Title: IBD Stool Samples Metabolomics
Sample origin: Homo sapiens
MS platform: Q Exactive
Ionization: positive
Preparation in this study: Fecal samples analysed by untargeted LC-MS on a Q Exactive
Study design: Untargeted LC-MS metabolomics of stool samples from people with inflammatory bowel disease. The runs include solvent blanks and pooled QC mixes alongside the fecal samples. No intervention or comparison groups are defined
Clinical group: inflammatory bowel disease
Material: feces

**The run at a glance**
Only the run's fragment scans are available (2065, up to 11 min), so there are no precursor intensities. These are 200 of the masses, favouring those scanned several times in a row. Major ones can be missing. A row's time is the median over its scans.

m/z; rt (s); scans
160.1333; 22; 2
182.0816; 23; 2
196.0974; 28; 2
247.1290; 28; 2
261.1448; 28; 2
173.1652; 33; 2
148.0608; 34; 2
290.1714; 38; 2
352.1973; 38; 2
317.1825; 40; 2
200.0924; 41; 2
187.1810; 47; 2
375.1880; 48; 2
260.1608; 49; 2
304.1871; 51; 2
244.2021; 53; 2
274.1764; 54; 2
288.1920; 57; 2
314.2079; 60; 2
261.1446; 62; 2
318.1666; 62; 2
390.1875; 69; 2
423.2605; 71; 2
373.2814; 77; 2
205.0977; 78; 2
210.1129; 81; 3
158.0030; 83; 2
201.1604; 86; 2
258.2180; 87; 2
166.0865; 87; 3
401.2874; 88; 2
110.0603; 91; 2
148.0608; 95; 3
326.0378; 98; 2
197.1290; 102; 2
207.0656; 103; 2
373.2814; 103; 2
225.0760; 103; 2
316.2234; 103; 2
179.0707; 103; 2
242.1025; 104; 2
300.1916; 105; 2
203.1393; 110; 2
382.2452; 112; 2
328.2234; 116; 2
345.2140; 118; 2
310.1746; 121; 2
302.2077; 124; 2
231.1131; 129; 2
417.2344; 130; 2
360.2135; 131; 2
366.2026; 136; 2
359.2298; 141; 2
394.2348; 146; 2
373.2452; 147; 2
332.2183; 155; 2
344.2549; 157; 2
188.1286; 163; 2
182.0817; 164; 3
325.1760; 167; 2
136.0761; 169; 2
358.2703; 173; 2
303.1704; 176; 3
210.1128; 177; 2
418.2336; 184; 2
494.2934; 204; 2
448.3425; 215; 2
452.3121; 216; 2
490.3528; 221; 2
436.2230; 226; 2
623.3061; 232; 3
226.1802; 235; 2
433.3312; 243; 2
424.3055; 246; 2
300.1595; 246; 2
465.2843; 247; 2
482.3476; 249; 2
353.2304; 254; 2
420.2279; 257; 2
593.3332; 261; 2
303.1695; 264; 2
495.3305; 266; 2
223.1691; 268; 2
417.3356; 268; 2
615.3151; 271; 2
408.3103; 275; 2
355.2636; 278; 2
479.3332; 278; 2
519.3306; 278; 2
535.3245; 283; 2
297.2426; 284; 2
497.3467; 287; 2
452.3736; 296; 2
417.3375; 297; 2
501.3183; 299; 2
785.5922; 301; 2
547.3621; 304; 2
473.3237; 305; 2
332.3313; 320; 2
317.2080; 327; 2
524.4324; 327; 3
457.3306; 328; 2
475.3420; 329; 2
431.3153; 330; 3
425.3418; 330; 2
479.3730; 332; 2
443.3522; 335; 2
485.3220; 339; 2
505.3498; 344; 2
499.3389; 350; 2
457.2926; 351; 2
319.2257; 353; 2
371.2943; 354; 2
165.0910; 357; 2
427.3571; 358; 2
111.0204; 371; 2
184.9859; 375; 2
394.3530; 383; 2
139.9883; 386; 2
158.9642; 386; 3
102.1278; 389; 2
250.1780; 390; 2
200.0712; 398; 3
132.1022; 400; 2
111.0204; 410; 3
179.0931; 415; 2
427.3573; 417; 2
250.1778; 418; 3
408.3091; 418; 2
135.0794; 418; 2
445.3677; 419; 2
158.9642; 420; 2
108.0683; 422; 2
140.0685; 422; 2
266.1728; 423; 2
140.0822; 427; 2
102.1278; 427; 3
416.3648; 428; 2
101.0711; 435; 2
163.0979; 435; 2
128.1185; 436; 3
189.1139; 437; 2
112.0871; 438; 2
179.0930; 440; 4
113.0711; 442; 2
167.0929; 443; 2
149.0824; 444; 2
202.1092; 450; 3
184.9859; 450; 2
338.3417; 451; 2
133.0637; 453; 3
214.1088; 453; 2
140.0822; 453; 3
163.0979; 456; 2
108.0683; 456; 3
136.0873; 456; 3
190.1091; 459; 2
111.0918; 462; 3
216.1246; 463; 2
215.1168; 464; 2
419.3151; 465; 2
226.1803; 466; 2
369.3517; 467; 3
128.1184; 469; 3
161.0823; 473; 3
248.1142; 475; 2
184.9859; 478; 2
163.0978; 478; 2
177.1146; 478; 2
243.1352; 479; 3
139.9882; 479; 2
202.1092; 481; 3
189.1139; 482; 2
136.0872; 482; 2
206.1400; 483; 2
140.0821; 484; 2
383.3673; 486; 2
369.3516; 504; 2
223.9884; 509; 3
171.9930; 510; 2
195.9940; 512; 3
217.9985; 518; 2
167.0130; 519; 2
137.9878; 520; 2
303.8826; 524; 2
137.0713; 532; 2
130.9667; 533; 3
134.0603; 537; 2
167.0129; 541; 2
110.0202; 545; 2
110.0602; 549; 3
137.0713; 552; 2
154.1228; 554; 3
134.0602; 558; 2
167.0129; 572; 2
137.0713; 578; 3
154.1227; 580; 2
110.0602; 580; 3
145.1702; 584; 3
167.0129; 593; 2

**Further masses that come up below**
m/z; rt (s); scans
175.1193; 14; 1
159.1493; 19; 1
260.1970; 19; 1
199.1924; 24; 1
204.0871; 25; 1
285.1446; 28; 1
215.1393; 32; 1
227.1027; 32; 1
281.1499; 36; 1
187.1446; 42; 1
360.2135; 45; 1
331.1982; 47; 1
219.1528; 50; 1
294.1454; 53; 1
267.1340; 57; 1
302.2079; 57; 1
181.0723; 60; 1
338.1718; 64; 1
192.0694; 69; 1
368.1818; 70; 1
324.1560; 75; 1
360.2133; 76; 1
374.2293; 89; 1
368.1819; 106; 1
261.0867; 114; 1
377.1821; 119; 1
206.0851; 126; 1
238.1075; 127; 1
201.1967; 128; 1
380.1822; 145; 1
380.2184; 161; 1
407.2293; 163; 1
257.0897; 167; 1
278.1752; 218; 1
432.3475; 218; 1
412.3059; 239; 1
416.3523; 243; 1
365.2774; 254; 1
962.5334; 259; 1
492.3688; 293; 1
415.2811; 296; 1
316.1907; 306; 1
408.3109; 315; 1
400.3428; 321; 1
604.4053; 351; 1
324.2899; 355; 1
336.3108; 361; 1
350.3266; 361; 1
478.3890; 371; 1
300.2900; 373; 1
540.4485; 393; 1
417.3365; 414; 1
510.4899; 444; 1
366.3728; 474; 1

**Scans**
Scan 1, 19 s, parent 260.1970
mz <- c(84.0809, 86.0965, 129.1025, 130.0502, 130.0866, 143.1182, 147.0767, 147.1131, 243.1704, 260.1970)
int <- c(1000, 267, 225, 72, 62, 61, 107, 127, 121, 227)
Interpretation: Tentatively H-Lys-Leu-OH, CC(C)CC(NC(=O)C(N)CCCCN)C(=O)O or a related isomer (C12H25N3O3, [M+H]+). Confidence 0.56. Class: Carboxylic acids and derivatives.
Peak formulas, by exact mass: 84.0809: C5H10N+ (C7H16N2O3 lost); 86.0965: C5H12N+ (C7H14N2O3 lost); 129.1025: C6H13N2O+ (C6H13NO2 lost); 130.0502: C5H8NO3+ (C7H18N2 lost); 130.0866: C6H12NO2+ (C6H14N2O lost); 143.1182: C7H15N2O+ (C5H11NO2 lost); 147.0767: C5H11N2O3+ (C7H15N lost); 147.1131: C6H15N2O2+ (C6H11NO lost); 243.1704: C12H23N2O3+ (NH3 lost); 260.1970: C12H26N3O3+ (precursor)

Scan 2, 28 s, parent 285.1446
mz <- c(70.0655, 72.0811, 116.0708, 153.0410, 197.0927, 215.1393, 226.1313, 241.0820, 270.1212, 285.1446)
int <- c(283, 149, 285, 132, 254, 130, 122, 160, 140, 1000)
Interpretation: [M+H]+ of C13H20N2O5, probably Palythene, CC=CN=C1CC(O)(CO)CC(NCC(=O)O)=C1OC. Confidence 0.71. Class: Carboxylic acids and derivatives.
Ranked candidates for C13H20N2O5 [M+H]+: Palythene, CC=CN=C1CC(O)(CO)CC(NCC(=O)O)=C1OC, p=71%; COC1=C(NCC(=O)O)CCCCCC1=NCC(=O)O, p=4%; none of these, p=25%
Peak formulas, by exact mass: 70.0655: C4H8N+; 72.0811: C4H10N+; 116.0708: C5H10NO2+ (C8H11NO3 lost); 197.0927: C9H13N2O3+ (C4H8O2 lost); 215.1393: C10H19N2O3+ (C3H2O2 lost); 226.1313: C11H18N2O3+•; 241.0820: C10H13N2O5+ (C3H8 lost); 270.1212: C12H18N2O5+•; 285.1446: C13H21N2O5+ (precursor)

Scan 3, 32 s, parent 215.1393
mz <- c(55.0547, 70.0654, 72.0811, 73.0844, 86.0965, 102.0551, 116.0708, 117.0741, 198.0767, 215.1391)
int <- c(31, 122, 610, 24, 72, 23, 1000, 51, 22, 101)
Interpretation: [M+H]+, C10H18N2O3, CC(C)C(N)C(=O)N1CCCC1C(=O)O, Valylproline [level 2].
Peak formulas, by exact mass: 55.0547: C4H7+ (C6H12N2O3 lost); 70.0654: C4H8N+ pyrrolinium (proline/pyrrolidine immonium); 72.0811: C4H10N+ valine immonium; 86.0965: C5H12N+ (C5H7NO3 lost); 116.0708: C5H10NO2+ (piece *N1CCCC1C(=O)O); 215.1391: C10H19N2O3+ (precursor)

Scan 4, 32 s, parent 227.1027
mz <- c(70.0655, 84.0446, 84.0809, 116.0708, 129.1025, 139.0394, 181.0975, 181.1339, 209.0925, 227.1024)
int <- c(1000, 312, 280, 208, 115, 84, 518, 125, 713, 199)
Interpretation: Tentatively Cyclo(Pro-Glu), O=C(O)CCC1NC(=O)C2CCCN2C1=O or a related isomer (C10H14N2O4, [M+H]+). Confidence 0.60.
Peak formulas, by exact mass: 70.0655: C4H8N+ (C6H7NO4 lost); 84.0446: C4H6NO+ (C6H9NO3 lost); 84.0809: C5H10N+ (C5H5NO4 lost); 116.0708: C5H10NO2+ (C5H5NO2 lost); 129.1025: C6H13N2O+ (C4H2O3 lost); 139.0394: C7H7O3+ (C3H8N2O lost); 181.0975: C9H13N2O2+ (CH2O2 lost); 209.0925: C10H13N2O3+ (H2O lost); 227.1024: C10H15N2O4+ (precursor)

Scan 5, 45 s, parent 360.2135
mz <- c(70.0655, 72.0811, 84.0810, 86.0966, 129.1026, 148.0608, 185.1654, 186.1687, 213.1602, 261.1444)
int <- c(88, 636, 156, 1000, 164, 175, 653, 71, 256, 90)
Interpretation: Tentatively Leu-Val-Glu, CC(C)CC(N)C(=O)NC(C(=O)NC(CCC(=O)O)C(=O)O)C(C)C or a related isomer (C16H29N3O6, [M+H]+). Confidence 0.50. Class: Polypeptides.
Ranked candidates for C16H29N3O6 [M+H]+: Leu-Val-Glu, CC(C)CC(N)C(=O)NC(C(=O)NC(CCC(=O)O)C(=O)O)C(C)C, p=8%; Val-Leu-Glu, CC(C)CC(NC(=O)C(N)C(C)C)C(=O)NC(CCC(=O)O)C(=O)O, p=6%; none of these, p=86%
Peak formulas, by exact mass: 70.0655: C4H8N+; 72.0811: C4H10N+; 84.0810: C5H10N+; 86.0966: C5H12N+; 129.1026: C6H13N2O+; 148.0608: C5H10NO4+; 185.1654: C10H21N2O+ (C6H9NO5 lost); 213.1602: C11H21N2O2+ (C5H9NO4 lost); 261.1444: C11H21N2O5+ (C5H9NO lost)

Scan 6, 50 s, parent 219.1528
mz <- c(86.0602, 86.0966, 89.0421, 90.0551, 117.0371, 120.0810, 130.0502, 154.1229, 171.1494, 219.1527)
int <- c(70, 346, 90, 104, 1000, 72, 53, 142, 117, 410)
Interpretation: [M+H]+ of C10H22N2OS; best candidate, uncertain: N-(5-aminopentyl)-4-methylsulfanylbutanamide, CSCCCC(=O)NCCCCCN. Confidence 0.69. Class: Carboximidic acids and derivatives.
Ranked candidates for C10H22N2OS [M+H]+: N-(5-aminopentyl)-4-methylsulfanylbutanamide, CSCCCC(=O)NCCCCCN, p=69%; none of these, p=31%
Peak formulas, by exact mass: 86.0602: C4H8NO+ (C6H15NS lost); 86.0966: C5H12N+ (C5H11NOS lost); 89.0421: C4H9S+ (C6H14N2O lost); 117.0371: C5H9OS+ (C5H14N2 lost); 120.0810: C8H10N+; 154.1229: C9H16NO+; 171.1494: C9H19N2O+ (CH4S lost); 219.1527: C10H23N2OS+ (precursor)

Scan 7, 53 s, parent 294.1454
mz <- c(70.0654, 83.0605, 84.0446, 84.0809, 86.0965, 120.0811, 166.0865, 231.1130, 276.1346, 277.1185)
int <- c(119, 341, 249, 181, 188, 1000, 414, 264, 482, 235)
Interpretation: Tentatively Gln-Phe, NC(=O)CCC(N)C(=O)NC(Cc1ccccc1)C(=O)O or a related isomer (C14H19N3O4, [M+H]+). Confidence 0.66.
Peak formulas, by exact mass: 70.0654: C4H8N+; 83.0605: C4H7N2+; 84.0446: C4H6NO+; 84.0809: C5H10N+; 86.0965: C5H12N+; 120.0811: C8H10N+ (C6H10N2O4 lost); 166.0865: C9H12NO2+ (C5H8N2O2 lost); 231.1130: C13H15N2O2+ (CH5NO2 lost); 276.1346: C14H18N3O3+ (H2O lost); 277.1185: C14H17N2O4+ (NH3 lost)

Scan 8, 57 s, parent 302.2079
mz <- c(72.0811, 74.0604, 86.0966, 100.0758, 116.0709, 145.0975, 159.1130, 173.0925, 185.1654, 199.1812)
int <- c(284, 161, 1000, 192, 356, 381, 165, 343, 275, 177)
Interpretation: Tentatively Val-Ala-Ile, CCC(C)C(NC(=O)C(C)NC(=O)C(N)C(C)C)C(=O)O or a related isomer (C14H27N3O4, [M+H]+). Confidence 0.51.
Peak formulas, by exact mass: 72.0811: C4H10N+; 74.0604: C3H8NO+; 86.0966: C5H12N+; 100.0758: C5H10NO+; 116.0709: C5H10NO2+ (C9H18N2O2 lost); 145.0975: C6H13N2O2+ (C8H15NO2 lost); 159.1130: C7H15N2O2+ (C7H13NO2 lost); 173.0925: C7H13N2O3+ (C7H15NO lost); 185.1654: C10H21N2O+ (C4H7NO3 lost); 199.1812: C11H23N2O+ (C3H5NO3 lost)

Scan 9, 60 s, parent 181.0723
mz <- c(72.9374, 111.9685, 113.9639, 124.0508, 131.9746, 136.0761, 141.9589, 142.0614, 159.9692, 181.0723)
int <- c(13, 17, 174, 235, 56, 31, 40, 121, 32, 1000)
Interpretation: [M+H]+ of C7H8N4O2, probably Theophylline, Cn1c(=O)c2[nH]cnc2n(C)c1=O. Confidence 0.85. Class: Imidazopyrimidines.
Ranked candidates for C7H8N4O2 [M+H]+: Theophylline, Cn1c(=O)c2[nH]cnc2n(C)c1=O, p=85%; Paraxanthine, Cn1c(O)nc2ncn(C)c2c1=O, p=7%; none of these, p=8%
Peak formulas, by exact mass: 124.0508: C5H6N3O+ (C2H3NO lost); 142.0614: C5H8N3O2+ (C2HN lost); 181.0723: C7H9N4O2+ (precursor)

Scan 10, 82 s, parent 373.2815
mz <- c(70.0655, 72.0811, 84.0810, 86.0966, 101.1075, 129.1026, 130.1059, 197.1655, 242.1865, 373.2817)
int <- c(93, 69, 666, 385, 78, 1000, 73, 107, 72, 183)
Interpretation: Tentatively Lys-Ile-Leu, CCC(C)C(NC(=O)C(N)CCCCN)C(=O)NC(CC(C)C)C(=O)O or a related isomer (C18H36N4O4, [M+H]+). Confidence 0.52. Class: Polypeptides.
Peak formulas, by exact mass: 70.0655: C4H8N+; 72.0811: C4H10N+; 84.0810: C5H10N+; 86.0966: C5H12N+; 101.1075: C5H13N2+; 129.1026: C6H13N2O+; 197.1655: C11H21N2O+ (C7H16N2O3 lost); 242.1865: C12H24N3O2+ (C6H13NO2 lost); 373.2817: C18H37N4O4+ (precursor)

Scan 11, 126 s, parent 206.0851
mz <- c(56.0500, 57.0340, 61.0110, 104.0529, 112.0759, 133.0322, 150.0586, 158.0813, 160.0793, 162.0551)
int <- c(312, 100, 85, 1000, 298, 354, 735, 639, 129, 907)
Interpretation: [M+H]+ of C8H15NO3S, probably N-propanoyl-methionine, CCC(=O)NC(CCSC)C(=O)O. Confidence 0.74. Class: Carboxylic acids and derivatives.
Ranked candidates for C8H15NO3S [M+H]+: N-propanoyl-methionine, CCC(=O)NC(CCSC)C(=O)O, p=74%; none of these, p=26%
Peak formulas, by exact mass: 56.0500: C3H6N+ (C5H10O3S lost); 57.0340: C3H5O+ (C5H11NO2S lost); 61.0110: C2H5S+ (C6H11NO3 lost); 104.0529: C4H10NS+ (C4H6O3 lost); 112.0759: C6H10NO+ (C2H6O2S lost); 133.0322: C5H9O2S+ (piece *C(CCSC)C(=O)O); 150.0586: C5H12NO2S+ (piece *NC(CCSC)C(=O)O); 158.0813: C7H12NO3+ (CH4S lost); 160.0793: C7H14NOS+ (CH2O2 lost)

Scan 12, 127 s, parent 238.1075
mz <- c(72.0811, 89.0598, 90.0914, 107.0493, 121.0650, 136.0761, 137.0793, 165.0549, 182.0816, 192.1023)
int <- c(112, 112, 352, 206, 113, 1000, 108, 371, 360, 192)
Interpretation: C12H15NO4, [M+H]+: CCC(=O)NC(Cc1ccc(O)cc1)C(=O)O or an isomer (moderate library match).
Peak formulas, by exact mass: 72.0811: C4H10N+ (C8H6O4 lost); 89.0598: C4H9O2+ (C8H7NO2 lost); 107.0493: C7H7O+ (C5H9NO3 lost); 121.0650: C8H9O+ (C4H7NO3 lost); 136.0761: C8H10NO+ (C4H6O3 lost); 165.0549: C9H9O3+ (C3H7NO lost); 182.0816: C9H12NO3+ (C3H4O lost); 192.1023: C11H14NO2+ (CH2O2 lost)

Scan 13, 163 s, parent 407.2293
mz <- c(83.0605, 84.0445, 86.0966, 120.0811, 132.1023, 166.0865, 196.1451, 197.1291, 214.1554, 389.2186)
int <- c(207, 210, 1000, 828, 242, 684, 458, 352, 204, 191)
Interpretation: Tentatively Gln-Leu-Phe, CC(C)CC(NC(=O)C(N)CCC(N)=O)C(=O)NC(Cc1ccccc1)C(=O)O or a related isomer (C20H30N4O5, [M+H]+). Confidence 0.52. Class: Polypeptides.
Ranked candidates for C20H30N4O5 [M+H]+: Gln-Leu-Phe, CC(C)CC(NC(=O)C(N)CCC(N)=O)C(=O)NC(Cc1ccccc1)C(=O)O, p=43%; Gln-Ile-Phe, CCC(C)C(NC(=O)C(N)CCC(N)=O)C(=O)NC(Cc1ccccc1)C(=O)O, p=12%; none of these, p=45%
Peak formulas, by exact mass: 83.0605: C4H7N2+; 84.0445: C4H6NO+; 86.0966: C5H12N+; 120.0811: C8H10N+; 132.1023: C6H14NO2+; 166.0865: C9H12NO2+; 196.1451: C10H18N3O+; 197.1291: C10H17N2O2+; 214.1554: C10H20N3O2+ (C10H11NO3 lost); 389.2186: C20H29N4O4+ (H2O lost)

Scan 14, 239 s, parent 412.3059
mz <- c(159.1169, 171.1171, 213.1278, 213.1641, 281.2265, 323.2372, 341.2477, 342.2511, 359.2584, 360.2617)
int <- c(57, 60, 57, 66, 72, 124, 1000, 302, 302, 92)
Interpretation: [M+NH4]+ of C23H38O5; best candidate, uncertain: Norcholic acid, CC(CC(=O)O)C1CCC2C3C(O)CC4CC(O)CCC4(C)C3CC(O)C12C. Confidence 0.53. Class: Steroids and steroid derivatives.
Ranked candidates for C23H38O5 [M+NH4]+: Norcholic acid, CC(CC(=O)O)C1CCC2C3C(O)CC4CC(O)CCC4(C)C3CC(O)C12C, p=53%; CC(CCC(=O)O)C1CCC2C1C(O)CC1C2C(O)CC2CC(O)CCC21C, p=8%; CC(CCC(=O)O)C1CCC2C3C(O)CC4CC(O)CCC4C3CC(O)C12C, p=5%; Noravicholic acid, CC(CC(=O)O)C1C(O)CC2C3C(O)CC4CC(O)CCC4(C)C3CCC21C, p=4%; CC(CCC(=O)O)C1C(O)CC2C1CCC1C2C(O)CC2CC(O)CCC21C, p=4%; none of these, p=26%
Peak formulas, by exact mass: 159.1169: C12H15+; 171.1171: C13H15+; 213.1278: C15H17O+; 213.1641: C16H21+; 281.2265: C21H29+; 323.2372: C23H31O+; 341.2477: C23H33O2+; 359.2584: C23H35O3+ (2 H2O + NH3 lost)

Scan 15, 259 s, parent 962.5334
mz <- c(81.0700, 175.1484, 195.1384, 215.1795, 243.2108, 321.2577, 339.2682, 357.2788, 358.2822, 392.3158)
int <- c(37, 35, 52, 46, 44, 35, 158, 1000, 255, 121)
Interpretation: [2M+NH4]+ of C24H40O7S; probably CC(CCC(=O)O)C1CCC2C3CCC4CC(OS(=O)(=O)O)CCC4(C)C3CC(O)C12C or a near isomer. Confidence 0.78. Class: Steroids and steroid derivatives. This ion alone may not settle the call.
Peak formulas, by exact mass: 195.1384: C12H19O2+; 215.1795: C16H23+; 243.2108: C18H27+; 339.2682: C24H35O+; 357.2788: C24H37O2+; 392.3158: C24H42NO3+

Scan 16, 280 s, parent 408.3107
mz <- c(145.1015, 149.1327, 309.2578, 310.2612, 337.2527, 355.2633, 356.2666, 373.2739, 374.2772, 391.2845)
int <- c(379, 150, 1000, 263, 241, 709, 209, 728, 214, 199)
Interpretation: [M+NH4]+ of C24H38O4. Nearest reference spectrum 12-Ketolithocholic acid, CC(CCC(=O)O)C1CCC2C3CCC4CC(O)CCC4(C)C3CC(=O)C12C; the fit is partial, so an isomer is as likely.
Peak formulas, by exact mass: 145.1015: C11H13+; 149.1327: C11H17+; 309.2578: C23H33+; 337.2527: C24H33O+; 355.2633: C24H35O2+ (2 H2O + NH3 lost); 373.2739: C24H37O3+ (H2O + NH3 lost); 391.2845: C24H39O4+ (NH3 lost)

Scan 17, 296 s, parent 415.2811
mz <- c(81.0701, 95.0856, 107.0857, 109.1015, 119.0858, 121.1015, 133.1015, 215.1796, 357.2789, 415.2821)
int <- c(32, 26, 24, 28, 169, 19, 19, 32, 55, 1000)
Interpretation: [M+Na]+ of C24H40O4; best candidate, uncertain: Deoxycholic acid, CC(CCC(=O)O)C1CCC2C3CCC4CC(O)CCC4(C)C3CC(O)C12C. Confidence 0.63.
Ranked candidates for C24H40O4 [M+Na]+: Deoxycholic acid, CC(CCC(=O)O)C1CCC2C3CCC4CC(O)CCC4(C)C3CC(O)C12C, p=63%; none of these, p=37%
Peak formulas, by exact mass: 81.0701: C6H9+; 95.0856: C7H11+; 107.0857: C8H11+; 109.1015: C8H13+; 119.0858: C9H11+; 121.1015: C9H13+; 133.1015: C10H13+; 215.1796: C16H23+; 357.2789: C24H37O2+; 415.2821: C24H40NaO4+ (precursor)

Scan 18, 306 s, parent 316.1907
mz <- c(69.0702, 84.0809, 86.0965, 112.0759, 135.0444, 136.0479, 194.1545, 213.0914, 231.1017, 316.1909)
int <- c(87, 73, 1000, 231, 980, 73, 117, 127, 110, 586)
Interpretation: C19H25NO3, [M+H]+: piperettine or an isomer (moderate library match). O=C(CCCCC=Cc1ccc2c(c1)OCO2)N1CCCCC1. Belongs to Organoheterocyclic compounds > Benzodioxoles.
Peak formulas, by exact mass: 84.0809: C5H10N+; 86.0965: C5H12N+; 112.0759: C6H10NO+; 135.0444: C8H7O2+ (C11H19NO lost); 194.1545: C12H20NO+ (C7H6O2 lost); 213.0914: C14H13O2+ (C5H13NO lost); 231.1017: C14H15O3+ (C5H11N lost); 316.1909: C19H26NO3+ (precursor)

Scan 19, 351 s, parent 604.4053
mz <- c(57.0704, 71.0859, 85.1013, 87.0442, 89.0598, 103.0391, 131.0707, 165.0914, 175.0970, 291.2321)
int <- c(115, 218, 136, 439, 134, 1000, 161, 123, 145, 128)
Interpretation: Tentatively CCCCCCCCCc1ccc(OCCOCCOCCOCCOCCOCCOCCOCC(=O)O)cc1 or a related isomer (C31H54O10, [M+NH4]+). Confidence 0.52. Class: Phenol ethers.
Ranked candidates for C31H54O10 [M+NH4]+: CCCCCCCCCc1ccc(OCCOCCOCCOCCOCCOCCOCCOCC(=O)O)cc1, p=39%; CCC(C)CCC(CC)c1ccc(OCCOCCOCCOCCOCCOCCOCCOCC(=O)O)cc1, p=5%; CCCCCCC(C)(C)c1ccc(OCCOCCOCCOCCOCCOCCOCCOCC(=O)O)cc1 (in silico), p=3%; none of these, p=53%
Peak formulas, by exact mass: 57.0704: C4H9+; 71.0859: C5H11+; 85.1013: C6H13+; 87.0442: C4H7O2+; 89.0598: C4H9O2+; 103.0391: C4H7O3+; 131.0707: C6H11O3+; 165.0914: C10H13O2+; 175.0970: C8H15O4+; 291.2321: C19H31O2+

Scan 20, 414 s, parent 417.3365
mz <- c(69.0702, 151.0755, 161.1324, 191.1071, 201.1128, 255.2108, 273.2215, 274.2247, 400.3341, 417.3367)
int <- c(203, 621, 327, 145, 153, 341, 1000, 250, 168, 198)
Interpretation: Tigogenin, CC1CCC2(OC1)OC1CC3C4CCC5CC(O)CCC5(C)C4CCC3(C)C1C2C or a close isomer (C27H44O3, [M+H]+). Confidence 0.93.
Ranked candidates for C27H44O3 [M+H]+: Tigogenin, CC1CCC2(OC1)OC1CC3C4CCC5CC(O)CCC5(C)C4CCC3(C)C1C2C, p=48%; CC1CCC2(OC1)OC1CC3C4CCC5CCC(O)CC5(C)C4CCC3(C)C1C2C, p=20%; CC1CCC2(OC1)OC1CC3C4CCC5CCCCC5(C)C4CC(O)C3(C)C1C2C, p=4%; CC1=C(CCC(C)CO)OC2CC3C4CCC5CC(O)CCC5(C)C4CCC3(C)C12, p=4%; none of these, p=24%
Peak formulas, by exact mass: 69.0702: C5H9+; 151.0755: C9H11O2+; 161.1324: C12H17+; 191.1071: C12H15O2+; 255.2108: C19H27+ (C8H18O3 lost); 273.2215: C19H29O+ (C8H16O2 lost); 400.3341: C27H44O2+•; 417.3367: C27H45O3+ (precursor)

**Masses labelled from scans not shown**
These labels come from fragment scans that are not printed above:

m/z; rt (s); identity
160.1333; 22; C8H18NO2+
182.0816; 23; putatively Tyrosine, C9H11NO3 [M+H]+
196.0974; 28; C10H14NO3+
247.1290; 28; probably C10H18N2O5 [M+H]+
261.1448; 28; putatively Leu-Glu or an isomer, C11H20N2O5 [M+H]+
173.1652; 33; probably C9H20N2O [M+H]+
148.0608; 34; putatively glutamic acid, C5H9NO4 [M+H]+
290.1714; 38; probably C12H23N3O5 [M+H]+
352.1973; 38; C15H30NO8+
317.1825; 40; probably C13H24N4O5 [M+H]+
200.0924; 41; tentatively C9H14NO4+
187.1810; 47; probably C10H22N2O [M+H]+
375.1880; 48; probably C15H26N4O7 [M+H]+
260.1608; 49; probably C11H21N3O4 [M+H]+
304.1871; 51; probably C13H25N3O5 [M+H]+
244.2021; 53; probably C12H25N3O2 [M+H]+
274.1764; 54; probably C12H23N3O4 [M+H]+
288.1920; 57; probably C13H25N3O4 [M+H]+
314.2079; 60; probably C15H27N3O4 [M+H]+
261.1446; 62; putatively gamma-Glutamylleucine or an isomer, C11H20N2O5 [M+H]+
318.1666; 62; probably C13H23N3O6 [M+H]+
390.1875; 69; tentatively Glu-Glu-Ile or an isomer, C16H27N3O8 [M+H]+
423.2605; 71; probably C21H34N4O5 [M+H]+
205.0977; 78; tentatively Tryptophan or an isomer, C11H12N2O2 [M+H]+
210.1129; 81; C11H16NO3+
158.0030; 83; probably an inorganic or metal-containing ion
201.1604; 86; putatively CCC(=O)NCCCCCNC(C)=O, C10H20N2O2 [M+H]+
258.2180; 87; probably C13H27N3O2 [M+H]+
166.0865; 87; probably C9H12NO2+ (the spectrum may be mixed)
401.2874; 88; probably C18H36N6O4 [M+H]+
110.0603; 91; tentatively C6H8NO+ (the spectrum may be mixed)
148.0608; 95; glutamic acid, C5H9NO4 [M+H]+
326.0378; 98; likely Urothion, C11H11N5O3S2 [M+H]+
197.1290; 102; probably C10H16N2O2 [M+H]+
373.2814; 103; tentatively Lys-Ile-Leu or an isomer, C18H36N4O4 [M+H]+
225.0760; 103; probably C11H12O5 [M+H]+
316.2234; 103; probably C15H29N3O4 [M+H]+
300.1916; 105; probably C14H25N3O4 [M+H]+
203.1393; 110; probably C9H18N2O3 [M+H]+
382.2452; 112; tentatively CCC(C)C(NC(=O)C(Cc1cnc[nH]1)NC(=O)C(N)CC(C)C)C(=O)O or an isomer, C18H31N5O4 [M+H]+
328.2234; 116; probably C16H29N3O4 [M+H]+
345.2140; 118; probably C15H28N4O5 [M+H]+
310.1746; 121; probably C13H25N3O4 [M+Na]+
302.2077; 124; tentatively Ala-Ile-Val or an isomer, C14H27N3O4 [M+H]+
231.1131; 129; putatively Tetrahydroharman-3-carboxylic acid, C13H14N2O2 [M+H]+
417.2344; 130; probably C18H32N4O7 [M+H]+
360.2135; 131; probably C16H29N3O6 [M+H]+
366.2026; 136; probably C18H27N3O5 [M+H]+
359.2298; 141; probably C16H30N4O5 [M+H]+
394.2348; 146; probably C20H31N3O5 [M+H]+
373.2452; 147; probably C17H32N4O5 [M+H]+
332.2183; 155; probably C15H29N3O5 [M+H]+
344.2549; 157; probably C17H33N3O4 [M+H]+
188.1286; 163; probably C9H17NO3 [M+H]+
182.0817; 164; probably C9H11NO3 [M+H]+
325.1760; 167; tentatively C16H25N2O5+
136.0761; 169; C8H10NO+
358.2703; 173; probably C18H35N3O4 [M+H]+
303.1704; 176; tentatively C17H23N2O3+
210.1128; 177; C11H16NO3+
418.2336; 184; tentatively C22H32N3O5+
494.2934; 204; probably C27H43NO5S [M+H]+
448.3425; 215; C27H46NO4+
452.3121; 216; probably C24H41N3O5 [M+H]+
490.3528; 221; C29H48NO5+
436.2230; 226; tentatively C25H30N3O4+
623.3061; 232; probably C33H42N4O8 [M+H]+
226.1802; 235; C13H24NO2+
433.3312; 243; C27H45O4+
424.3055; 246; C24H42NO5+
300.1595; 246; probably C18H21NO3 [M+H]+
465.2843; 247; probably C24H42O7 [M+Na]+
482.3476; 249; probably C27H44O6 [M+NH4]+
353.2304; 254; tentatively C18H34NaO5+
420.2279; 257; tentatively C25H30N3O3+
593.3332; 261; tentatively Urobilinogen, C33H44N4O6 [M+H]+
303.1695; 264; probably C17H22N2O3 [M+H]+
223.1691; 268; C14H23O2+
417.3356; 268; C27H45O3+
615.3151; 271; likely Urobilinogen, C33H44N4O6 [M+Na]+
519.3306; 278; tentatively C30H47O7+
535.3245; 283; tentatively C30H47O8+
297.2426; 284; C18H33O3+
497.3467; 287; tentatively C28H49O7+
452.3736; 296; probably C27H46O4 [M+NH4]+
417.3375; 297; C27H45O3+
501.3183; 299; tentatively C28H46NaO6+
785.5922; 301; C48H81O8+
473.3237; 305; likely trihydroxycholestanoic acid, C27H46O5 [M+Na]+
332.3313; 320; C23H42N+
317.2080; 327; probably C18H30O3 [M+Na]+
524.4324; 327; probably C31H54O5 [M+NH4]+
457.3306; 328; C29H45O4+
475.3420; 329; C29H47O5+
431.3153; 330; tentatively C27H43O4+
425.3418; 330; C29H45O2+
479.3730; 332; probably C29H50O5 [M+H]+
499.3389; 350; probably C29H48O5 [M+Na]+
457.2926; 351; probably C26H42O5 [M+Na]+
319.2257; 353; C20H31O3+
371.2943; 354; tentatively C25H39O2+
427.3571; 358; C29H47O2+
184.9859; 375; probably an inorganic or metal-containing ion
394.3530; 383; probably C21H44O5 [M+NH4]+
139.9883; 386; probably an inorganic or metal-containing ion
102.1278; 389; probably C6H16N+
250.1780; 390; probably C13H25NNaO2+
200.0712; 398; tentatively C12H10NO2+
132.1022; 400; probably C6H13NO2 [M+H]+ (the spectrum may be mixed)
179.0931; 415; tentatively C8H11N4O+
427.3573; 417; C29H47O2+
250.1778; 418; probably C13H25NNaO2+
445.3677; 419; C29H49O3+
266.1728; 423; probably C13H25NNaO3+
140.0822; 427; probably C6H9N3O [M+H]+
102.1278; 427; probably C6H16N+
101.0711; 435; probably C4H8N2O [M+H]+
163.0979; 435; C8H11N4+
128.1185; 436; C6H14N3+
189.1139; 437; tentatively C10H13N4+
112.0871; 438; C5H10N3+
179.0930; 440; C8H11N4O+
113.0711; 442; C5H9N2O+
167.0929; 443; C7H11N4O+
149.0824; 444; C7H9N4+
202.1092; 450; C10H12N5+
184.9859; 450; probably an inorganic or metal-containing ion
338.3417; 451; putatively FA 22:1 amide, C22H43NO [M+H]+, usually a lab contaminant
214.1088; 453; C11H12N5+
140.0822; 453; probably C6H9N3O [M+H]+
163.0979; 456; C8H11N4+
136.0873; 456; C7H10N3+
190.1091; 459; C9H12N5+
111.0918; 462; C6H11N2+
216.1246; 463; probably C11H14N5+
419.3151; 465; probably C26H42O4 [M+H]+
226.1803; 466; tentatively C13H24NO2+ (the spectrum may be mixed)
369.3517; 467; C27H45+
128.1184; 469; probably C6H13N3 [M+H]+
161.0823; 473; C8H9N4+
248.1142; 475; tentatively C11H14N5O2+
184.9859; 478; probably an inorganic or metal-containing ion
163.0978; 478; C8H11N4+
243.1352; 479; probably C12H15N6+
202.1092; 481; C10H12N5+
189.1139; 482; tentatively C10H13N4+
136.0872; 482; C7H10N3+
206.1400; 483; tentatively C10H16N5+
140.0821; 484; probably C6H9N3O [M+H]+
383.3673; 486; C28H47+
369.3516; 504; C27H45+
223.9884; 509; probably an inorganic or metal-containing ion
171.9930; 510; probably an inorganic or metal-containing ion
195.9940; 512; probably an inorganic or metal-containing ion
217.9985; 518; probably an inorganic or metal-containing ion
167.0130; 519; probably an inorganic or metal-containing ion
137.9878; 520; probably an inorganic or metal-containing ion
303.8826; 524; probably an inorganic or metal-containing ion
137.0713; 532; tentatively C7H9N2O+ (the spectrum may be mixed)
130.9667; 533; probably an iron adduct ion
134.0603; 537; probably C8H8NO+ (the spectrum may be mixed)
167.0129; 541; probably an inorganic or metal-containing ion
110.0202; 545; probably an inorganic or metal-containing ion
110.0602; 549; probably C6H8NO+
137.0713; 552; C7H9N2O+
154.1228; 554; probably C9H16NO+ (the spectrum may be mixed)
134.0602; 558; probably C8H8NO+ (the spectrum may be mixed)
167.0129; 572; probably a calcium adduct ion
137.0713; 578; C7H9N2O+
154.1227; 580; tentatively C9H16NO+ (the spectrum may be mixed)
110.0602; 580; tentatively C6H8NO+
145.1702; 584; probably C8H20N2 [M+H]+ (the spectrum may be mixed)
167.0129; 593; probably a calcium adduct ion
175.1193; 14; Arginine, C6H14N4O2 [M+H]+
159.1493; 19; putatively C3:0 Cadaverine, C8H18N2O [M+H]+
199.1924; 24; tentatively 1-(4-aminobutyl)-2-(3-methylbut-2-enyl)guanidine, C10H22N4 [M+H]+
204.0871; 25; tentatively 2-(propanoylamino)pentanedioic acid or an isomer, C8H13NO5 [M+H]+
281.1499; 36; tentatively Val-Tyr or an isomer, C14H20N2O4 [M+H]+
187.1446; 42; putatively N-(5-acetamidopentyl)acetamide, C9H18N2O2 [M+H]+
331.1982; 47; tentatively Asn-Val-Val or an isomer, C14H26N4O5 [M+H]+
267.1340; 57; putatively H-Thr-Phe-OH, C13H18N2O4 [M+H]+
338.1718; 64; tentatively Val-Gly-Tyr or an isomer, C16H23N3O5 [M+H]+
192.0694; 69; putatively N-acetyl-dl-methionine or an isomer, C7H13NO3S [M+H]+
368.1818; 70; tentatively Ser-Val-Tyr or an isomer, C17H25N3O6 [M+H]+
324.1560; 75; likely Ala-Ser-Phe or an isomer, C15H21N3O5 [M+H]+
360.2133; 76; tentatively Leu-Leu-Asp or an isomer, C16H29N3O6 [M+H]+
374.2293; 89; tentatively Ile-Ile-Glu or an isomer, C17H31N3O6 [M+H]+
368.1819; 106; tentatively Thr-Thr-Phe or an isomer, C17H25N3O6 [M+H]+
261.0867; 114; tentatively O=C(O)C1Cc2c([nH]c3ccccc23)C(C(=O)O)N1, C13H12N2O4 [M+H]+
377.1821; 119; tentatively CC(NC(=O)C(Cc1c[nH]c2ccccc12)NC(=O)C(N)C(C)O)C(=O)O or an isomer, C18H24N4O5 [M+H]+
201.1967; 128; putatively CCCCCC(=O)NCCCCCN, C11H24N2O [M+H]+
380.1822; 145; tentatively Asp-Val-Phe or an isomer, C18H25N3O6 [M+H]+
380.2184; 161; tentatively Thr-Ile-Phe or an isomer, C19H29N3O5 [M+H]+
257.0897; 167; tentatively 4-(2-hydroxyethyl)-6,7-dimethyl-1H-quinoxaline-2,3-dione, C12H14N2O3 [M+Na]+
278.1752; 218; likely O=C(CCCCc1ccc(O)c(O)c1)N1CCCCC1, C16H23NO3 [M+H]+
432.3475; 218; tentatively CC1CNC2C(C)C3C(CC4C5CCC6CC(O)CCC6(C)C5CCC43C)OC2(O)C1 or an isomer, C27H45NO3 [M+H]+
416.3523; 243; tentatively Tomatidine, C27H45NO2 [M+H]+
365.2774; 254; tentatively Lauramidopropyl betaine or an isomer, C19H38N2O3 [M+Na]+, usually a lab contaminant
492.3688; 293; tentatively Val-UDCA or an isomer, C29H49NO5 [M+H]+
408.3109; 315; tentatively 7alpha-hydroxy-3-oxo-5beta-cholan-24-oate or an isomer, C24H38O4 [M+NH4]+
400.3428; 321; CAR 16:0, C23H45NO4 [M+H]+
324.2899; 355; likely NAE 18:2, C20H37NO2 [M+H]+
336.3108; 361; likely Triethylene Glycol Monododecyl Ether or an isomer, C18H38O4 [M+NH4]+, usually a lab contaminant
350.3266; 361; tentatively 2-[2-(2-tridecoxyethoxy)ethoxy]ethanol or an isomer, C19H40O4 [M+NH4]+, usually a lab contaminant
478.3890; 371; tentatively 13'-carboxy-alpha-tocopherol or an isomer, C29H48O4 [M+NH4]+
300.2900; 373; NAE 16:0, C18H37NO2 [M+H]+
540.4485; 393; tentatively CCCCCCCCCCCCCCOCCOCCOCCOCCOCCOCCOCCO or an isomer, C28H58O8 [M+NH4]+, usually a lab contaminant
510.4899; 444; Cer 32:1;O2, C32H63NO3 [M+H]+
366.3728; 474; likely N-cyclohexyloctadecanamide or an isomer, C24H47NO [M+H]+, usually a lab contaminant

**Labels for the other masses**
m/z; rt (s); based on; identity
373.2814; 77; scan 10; tentatively Lys-Ile-Leu or an isomer, C18H36N4O4 [M+H]+
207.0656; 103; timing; probably [M+H-H2O]+ of the molecule that gives 225.0760 (C11H12O5)
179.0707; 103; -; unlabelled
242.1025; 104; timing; probably [M+NH4]+ of the molecule that gives 225.0760 (C11H12O5)
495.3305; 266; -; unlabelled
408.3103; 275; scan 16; tentatively 12-Ketolithocholic acid or an isomer, C24H38O4 [M+NH4]+
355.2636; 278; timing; probably [M+H-2H2O]+ of the molecule that gives 408.3103 (tentatively 12-Ketolithocholic acid or an isomer)
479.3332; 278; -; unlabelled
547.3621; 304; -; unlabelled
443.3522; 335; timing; probably [M+H-2H2O]+ of the molecule that gives 479.3730 (C29H50O5)
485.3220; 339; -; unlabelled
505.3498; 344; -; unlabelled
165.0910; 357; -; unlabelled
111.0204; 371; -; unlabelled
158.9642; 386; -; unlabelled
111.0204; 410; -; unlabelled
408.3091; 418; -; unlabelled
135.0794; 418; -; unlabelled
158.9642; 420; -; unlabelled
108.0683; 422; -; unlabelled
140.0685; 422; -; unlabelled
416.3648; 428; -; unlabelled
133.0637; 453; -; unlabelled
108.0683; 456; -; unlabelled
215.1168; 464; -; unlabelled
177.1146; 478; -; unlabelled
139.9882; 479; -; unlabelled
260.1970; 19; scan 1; tentatively H-Lys-Leu-OH or an isomer, C12H25N3O3 [M+H]+
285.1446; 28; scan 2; likely Palythene, C13H20N2O5 [M+H]+
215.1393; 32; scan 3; putatively Valylproline, C10H18N2O3 [M+H]+
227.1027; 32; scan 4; tentatively Cyclo(Pro-Glu) or an isomer, C10H14N2O4 [M+H]+
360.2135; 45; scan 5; tentatively Leu-Val-Glu or an isomer, C16H29N3O6 [M+H]+
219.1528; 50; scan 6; tentatively N-(5-aminopentyl)-4-methylsulfanylbutanamide, C10H22N2OS [M+H]+
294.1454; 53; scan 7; tentatively Gln-Phe or an isomer, C14H19N3O4 [M+H]+
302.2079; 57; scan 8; tentatively Val-Ala-Ile or an isomer, C14H27N3O4 [M+H]+
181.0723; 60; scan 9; likely Theophylline, C7H8N4O2 [M+H]+
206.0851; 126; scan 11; likely N-propanoyl-methionine, C8H15NO3S [M+H]+
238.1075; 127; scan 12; tentatively CCC(=O)NC(Cc1ccc(O)cc1)C(=O)O or an isomer, C12H15NO4 [M+H]+
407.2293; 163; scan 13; tentatively Gln-Leu-Phe or an isomer, C20H30N4O5 [M+H]+
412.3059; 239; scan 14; tentatively Norcholic acid, C23H38O5 [M+NH4]+
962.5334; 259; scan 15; likely CC(CCC(=O)O)C1CCC2C3CCC4CC(OS(=O)(=O)O)CCC4(C)C3CC(O)C12C or an isomer, C24H40O7S [2M+NH4]+
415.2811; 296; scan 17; tentatively Deoxycholic acid, C24H40O4 [M+Na]+
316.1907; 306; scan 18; tentatively piperettine or an isomer, C19H25NO3 [M+H]+
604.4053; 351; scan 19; tentatively CCCCCCCCCc1ccc(OCCOCCOCCOCCOCCOCCOCCOCC(=O)O)cc1 or an isomer, C31H54O10 [M+NH4]+, usually a lab contaminant
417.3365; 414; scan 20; Tigogenin or an isomer, C27H44O3 [M+H]+

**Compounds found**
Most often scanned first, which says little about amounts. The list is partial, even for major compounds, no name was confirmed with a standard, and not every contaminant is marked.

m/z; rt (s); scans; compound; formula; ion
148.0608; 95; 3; glutamic acid; C5H9NO4; [M+H]+
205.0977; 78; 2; tentatively Tryptophan or an isomer; C11H12N2O2; [M+H]+
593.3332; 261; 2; tentatively Urobilinogen; C33H44N4O6; [M+H]+
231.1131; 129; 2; putatively Tetrahydroharman-3-carboxylic acid; C13H14N2O2; [M+H]+
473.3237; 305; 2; likely trihydroxycholestanoic acid; C27H46O5; [M+Na]+
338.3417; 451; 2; putatively FA 22:1 amide, usually a lab contaminant; C22H43NO; [M+H]+
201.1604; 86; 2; putatively CCC(=O)NCCCCCNC(C)=O; C10H20N2O2; [M+H]+
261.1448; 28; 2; putatively Leu-Glu or an isomer; C11H20N2O5; [M+H]+
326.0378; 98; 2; likely Urothion; C11H11N5O3S2; [M+H]+
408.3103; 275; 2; tentatively 12-Ketolithocholic acid or an isomer; C24H38O4; [M+NH4]+
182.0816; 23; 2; putatively Tyrosine; C9H11NO3; [M+H]+
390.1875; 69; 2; tentatively Glu-Glu-Ile or an isomer; C16H27N3O8; [M+H]+
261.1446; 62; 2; putatively gamma-Glutamylleucine or an isomer; C11H20N2O5; [M+H]+
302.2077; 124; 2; tentatively Ala-Ile-Val or an isomer; C14H27N3O4; [M+H]+
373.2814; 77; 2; tentatively Lys-Ile-Leu or an isomer; C18H36N4O4; [M+H]+
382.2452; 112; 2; tentatively CCC(C)C(NC(=O)C(Cc1cnc[nH]1)NC(=O)C(N)CC(C)C)C(=O)O or an isomer; C18H31N5O4; [M+H]+
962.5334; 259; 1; likely CC(CCC(=O)O)C1CCC2C3CCC4CC(OS(=O)(=O)O)CCC4(C)C3CC(O)C12C or an isomer; C24H40O7S; [2M+NH4]+
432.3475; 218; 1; tentatively CC1CNC2C(C)C3C(CC4C5CCC6CC(O)CCC6(C)C5CCC43C)OC2(O)C1 or an isomer; C27H45NO3; [M+H]+
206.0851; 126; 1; likely N-propanoyl-methionine; C8H15NO3S; [M+H]+
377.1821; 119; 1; tentatively CC(NC(=O)C(Cc1c[nH]c2ccccc12)NC(=O)C(N)C(C)O)C(=O)O or an isomer; C18H24N4O5; [M+H]+
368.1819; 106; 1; tentatively Thr-Thr-Phe or an isomer; C17H25N3O6; [M+H]+
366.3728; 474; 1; likely N-cyclohexyloctadecanamide or an isomer, usually a lab contaminant; C24H47NO; [M+H]+
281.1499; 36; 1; tentatively Val-Tyr or an isomer; C14H20N2O4; [M+H]+
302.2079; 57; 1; tentatively Val-Ala-Ile or an isomer; C14H27N3O4; [M+H]+
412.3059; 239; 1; tentatively Norcholic acid; C23H38O5; [M+NH4]+
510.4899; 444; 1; Cer 32:1;O2; C32H63NO3; [M+H]+
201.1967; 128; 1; putatively CCCCCC(=O)NCCCCCN; C11H24N2O; [M+H]+
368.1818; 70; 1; tentatively Ser-Val-Tyr or an isomer; C17H25N3O6; [M+H]+
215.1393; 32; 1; putatively Valylproline; C10H18N2O3; [M+H]+
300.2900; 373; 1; NAE 16:0; C18H37NO2; [M+H]+
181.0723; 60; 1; likely Theophylline; C7H8N4O2; [M+H]+
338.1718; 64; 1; tentatively Val-Gly-Tyr or an isomer; C16H23N3O5; [M+H]+
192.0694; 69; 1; putatively N-acetyl-dl-methionine or an isomer; C7H13NO3S; [M+H]+
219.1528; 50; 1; tentatively N-(5-aminopentyl)-4-methylsulfanylbutanamide; C10H22N2OS; [M+H]+
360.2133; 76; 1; tentatively Leu-Leu-Asp or an isomer; C16H29N3O6; [M+H]+
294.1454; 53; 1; tentatively Gln-Phe or an isomer; C14H19N3O4; [M+H]+
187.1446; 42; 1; putatively N-(5-acetamidopentyl)acetamide; C9H18N2O2; [M+H]+
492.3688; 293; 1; tentatively Val-UDCA or an isomer; C29H49NO5; [M+H]+
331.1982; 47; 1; tentatively Asn-Val-Val or an isomer; C14H26N4O5; [M+H]+
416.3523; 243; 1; tentatively Tomatidine; C27H45NO2; [M+H]+
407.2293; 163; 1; tentatively Gln-Leu-Phe or an isomer; C20H30N4O5; [M+H]+
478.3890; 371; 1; tentatively 13'-carboxy-alpha-tocopherol or an isomer; C29H48O4; [M+NH4]+
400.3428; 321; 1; CAR 16:0; C23H45NO4; [M+H]+
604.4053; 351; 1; tentatively CCCCCCCCCc1ccc(OCCOCCOCCOCCOCCOCCOCCOCC(=O)O)cc1 or an isomer, usually a lab contaminant; C31H54O10; [M+NH4]+
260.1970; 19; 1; tentatively H-Lys-Leu-OH or an isomer; C12H25N3O3; [M+H]+
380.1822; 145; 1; tentatively Asp-Val-Phe or an isomer; C18H25N3O6; [M+H]+
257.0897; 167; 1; tentatively 4-(2-hydroxyethyl)-6,7-dimethyl-1H-quinoxaline-2,3-dione; C12H14N2O3; [M+Na]+
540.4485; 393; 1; tentatively CCCCCCCCCCCCCCOCCOCCOCCOCCOCCOCCOCCO or an isomer, usually a lab contaminant; C28H58O8; [M+NH4]+
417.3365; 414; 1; Tigogenin or an isomer; C27H44O3; [M+H]+
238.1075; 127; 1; tentatively CCC(=O)NC(Cc1ccc(O)cc1)C(=O)O or an isomer; C12H15NO4; [M+H]+
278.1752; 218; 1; likely O=C(CCCCc1ccc(O)c(O)c1)N1CCCCC1; C16H23NO3; [M+H]+
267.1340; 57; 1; putatively H-Thr-Phe-OH; C13H18N2O4; [M+H]+
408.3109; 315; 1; tentatively 7alpha-hydroxy-3-oxo-5beta-cholan-24-oate or an isomer; C24H38O4; [M+NH4]+
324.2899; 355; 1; likely NAE 18:2; C20H37NO2; [M+H]+
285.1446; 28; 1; likely Palythene; C13H20N2O5; [M+H]+
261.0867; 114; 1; tentatively O=C(O)C1Cc2c([nH]c3ccccc23)C(C(=O)O)N1; C13H12N2O4; [M+H]+
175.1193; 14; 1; Arginine; C6H14N4O2; [M+H]+
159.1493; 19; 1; putatively C3:0 Cadaverine; C8H18N2O; [M+H]+
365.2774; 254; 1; tentatively Lauramidopropyl betaine or an isomer, usually a lab contaminant; C19H38N2O3; [M+Na]+
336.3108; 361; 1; likely Triethylene Glycol Monododecyl Ether or an isomer, usually a lab contaminant; C18H38O4; [M+NH4]+
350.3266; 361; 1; tentatively 2-[2-(2-tridecoxyethoxy)ethoxy]ethanol or an isomer, usually a lab contaminant; C19H40O4; [M+NH4]+
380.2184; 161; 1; tentatively Thr-Ile-Phe or an isomer; C19H29N3O5; [M+H]+
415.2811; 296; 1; tentatively Deoxycholic acid; C24H40O4; [M+Na]+
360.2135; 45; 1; tentatively Leu-Val-Glu or an isomer; C16H29N3O6; [M+H]+
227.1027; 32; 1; tentatively Cyclo(Pro-Glu) or an isomer; C10H14N2O4; [M+H]+
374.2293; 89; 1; tentatively Ile-Ile-Glu or an isomer; C17H31N3O6; [M+H]+
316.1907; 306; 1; tentatively piperettine or an isomer; C19H25NO3; [M+H]+
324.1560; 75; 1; likely Ala-Ser-Phe or an isomer; C15H21N3O5; [M+H]+
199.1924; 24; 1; tentatively 1-(4-aminobutyl)-2-(3-methylbut-2-enyl)guanidine; C10H22N4; [M+H]+
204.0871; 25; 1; tentatively 2-(propanoylamino)pentanedioic acid or an isomer; C8H13NO5; [M+H]+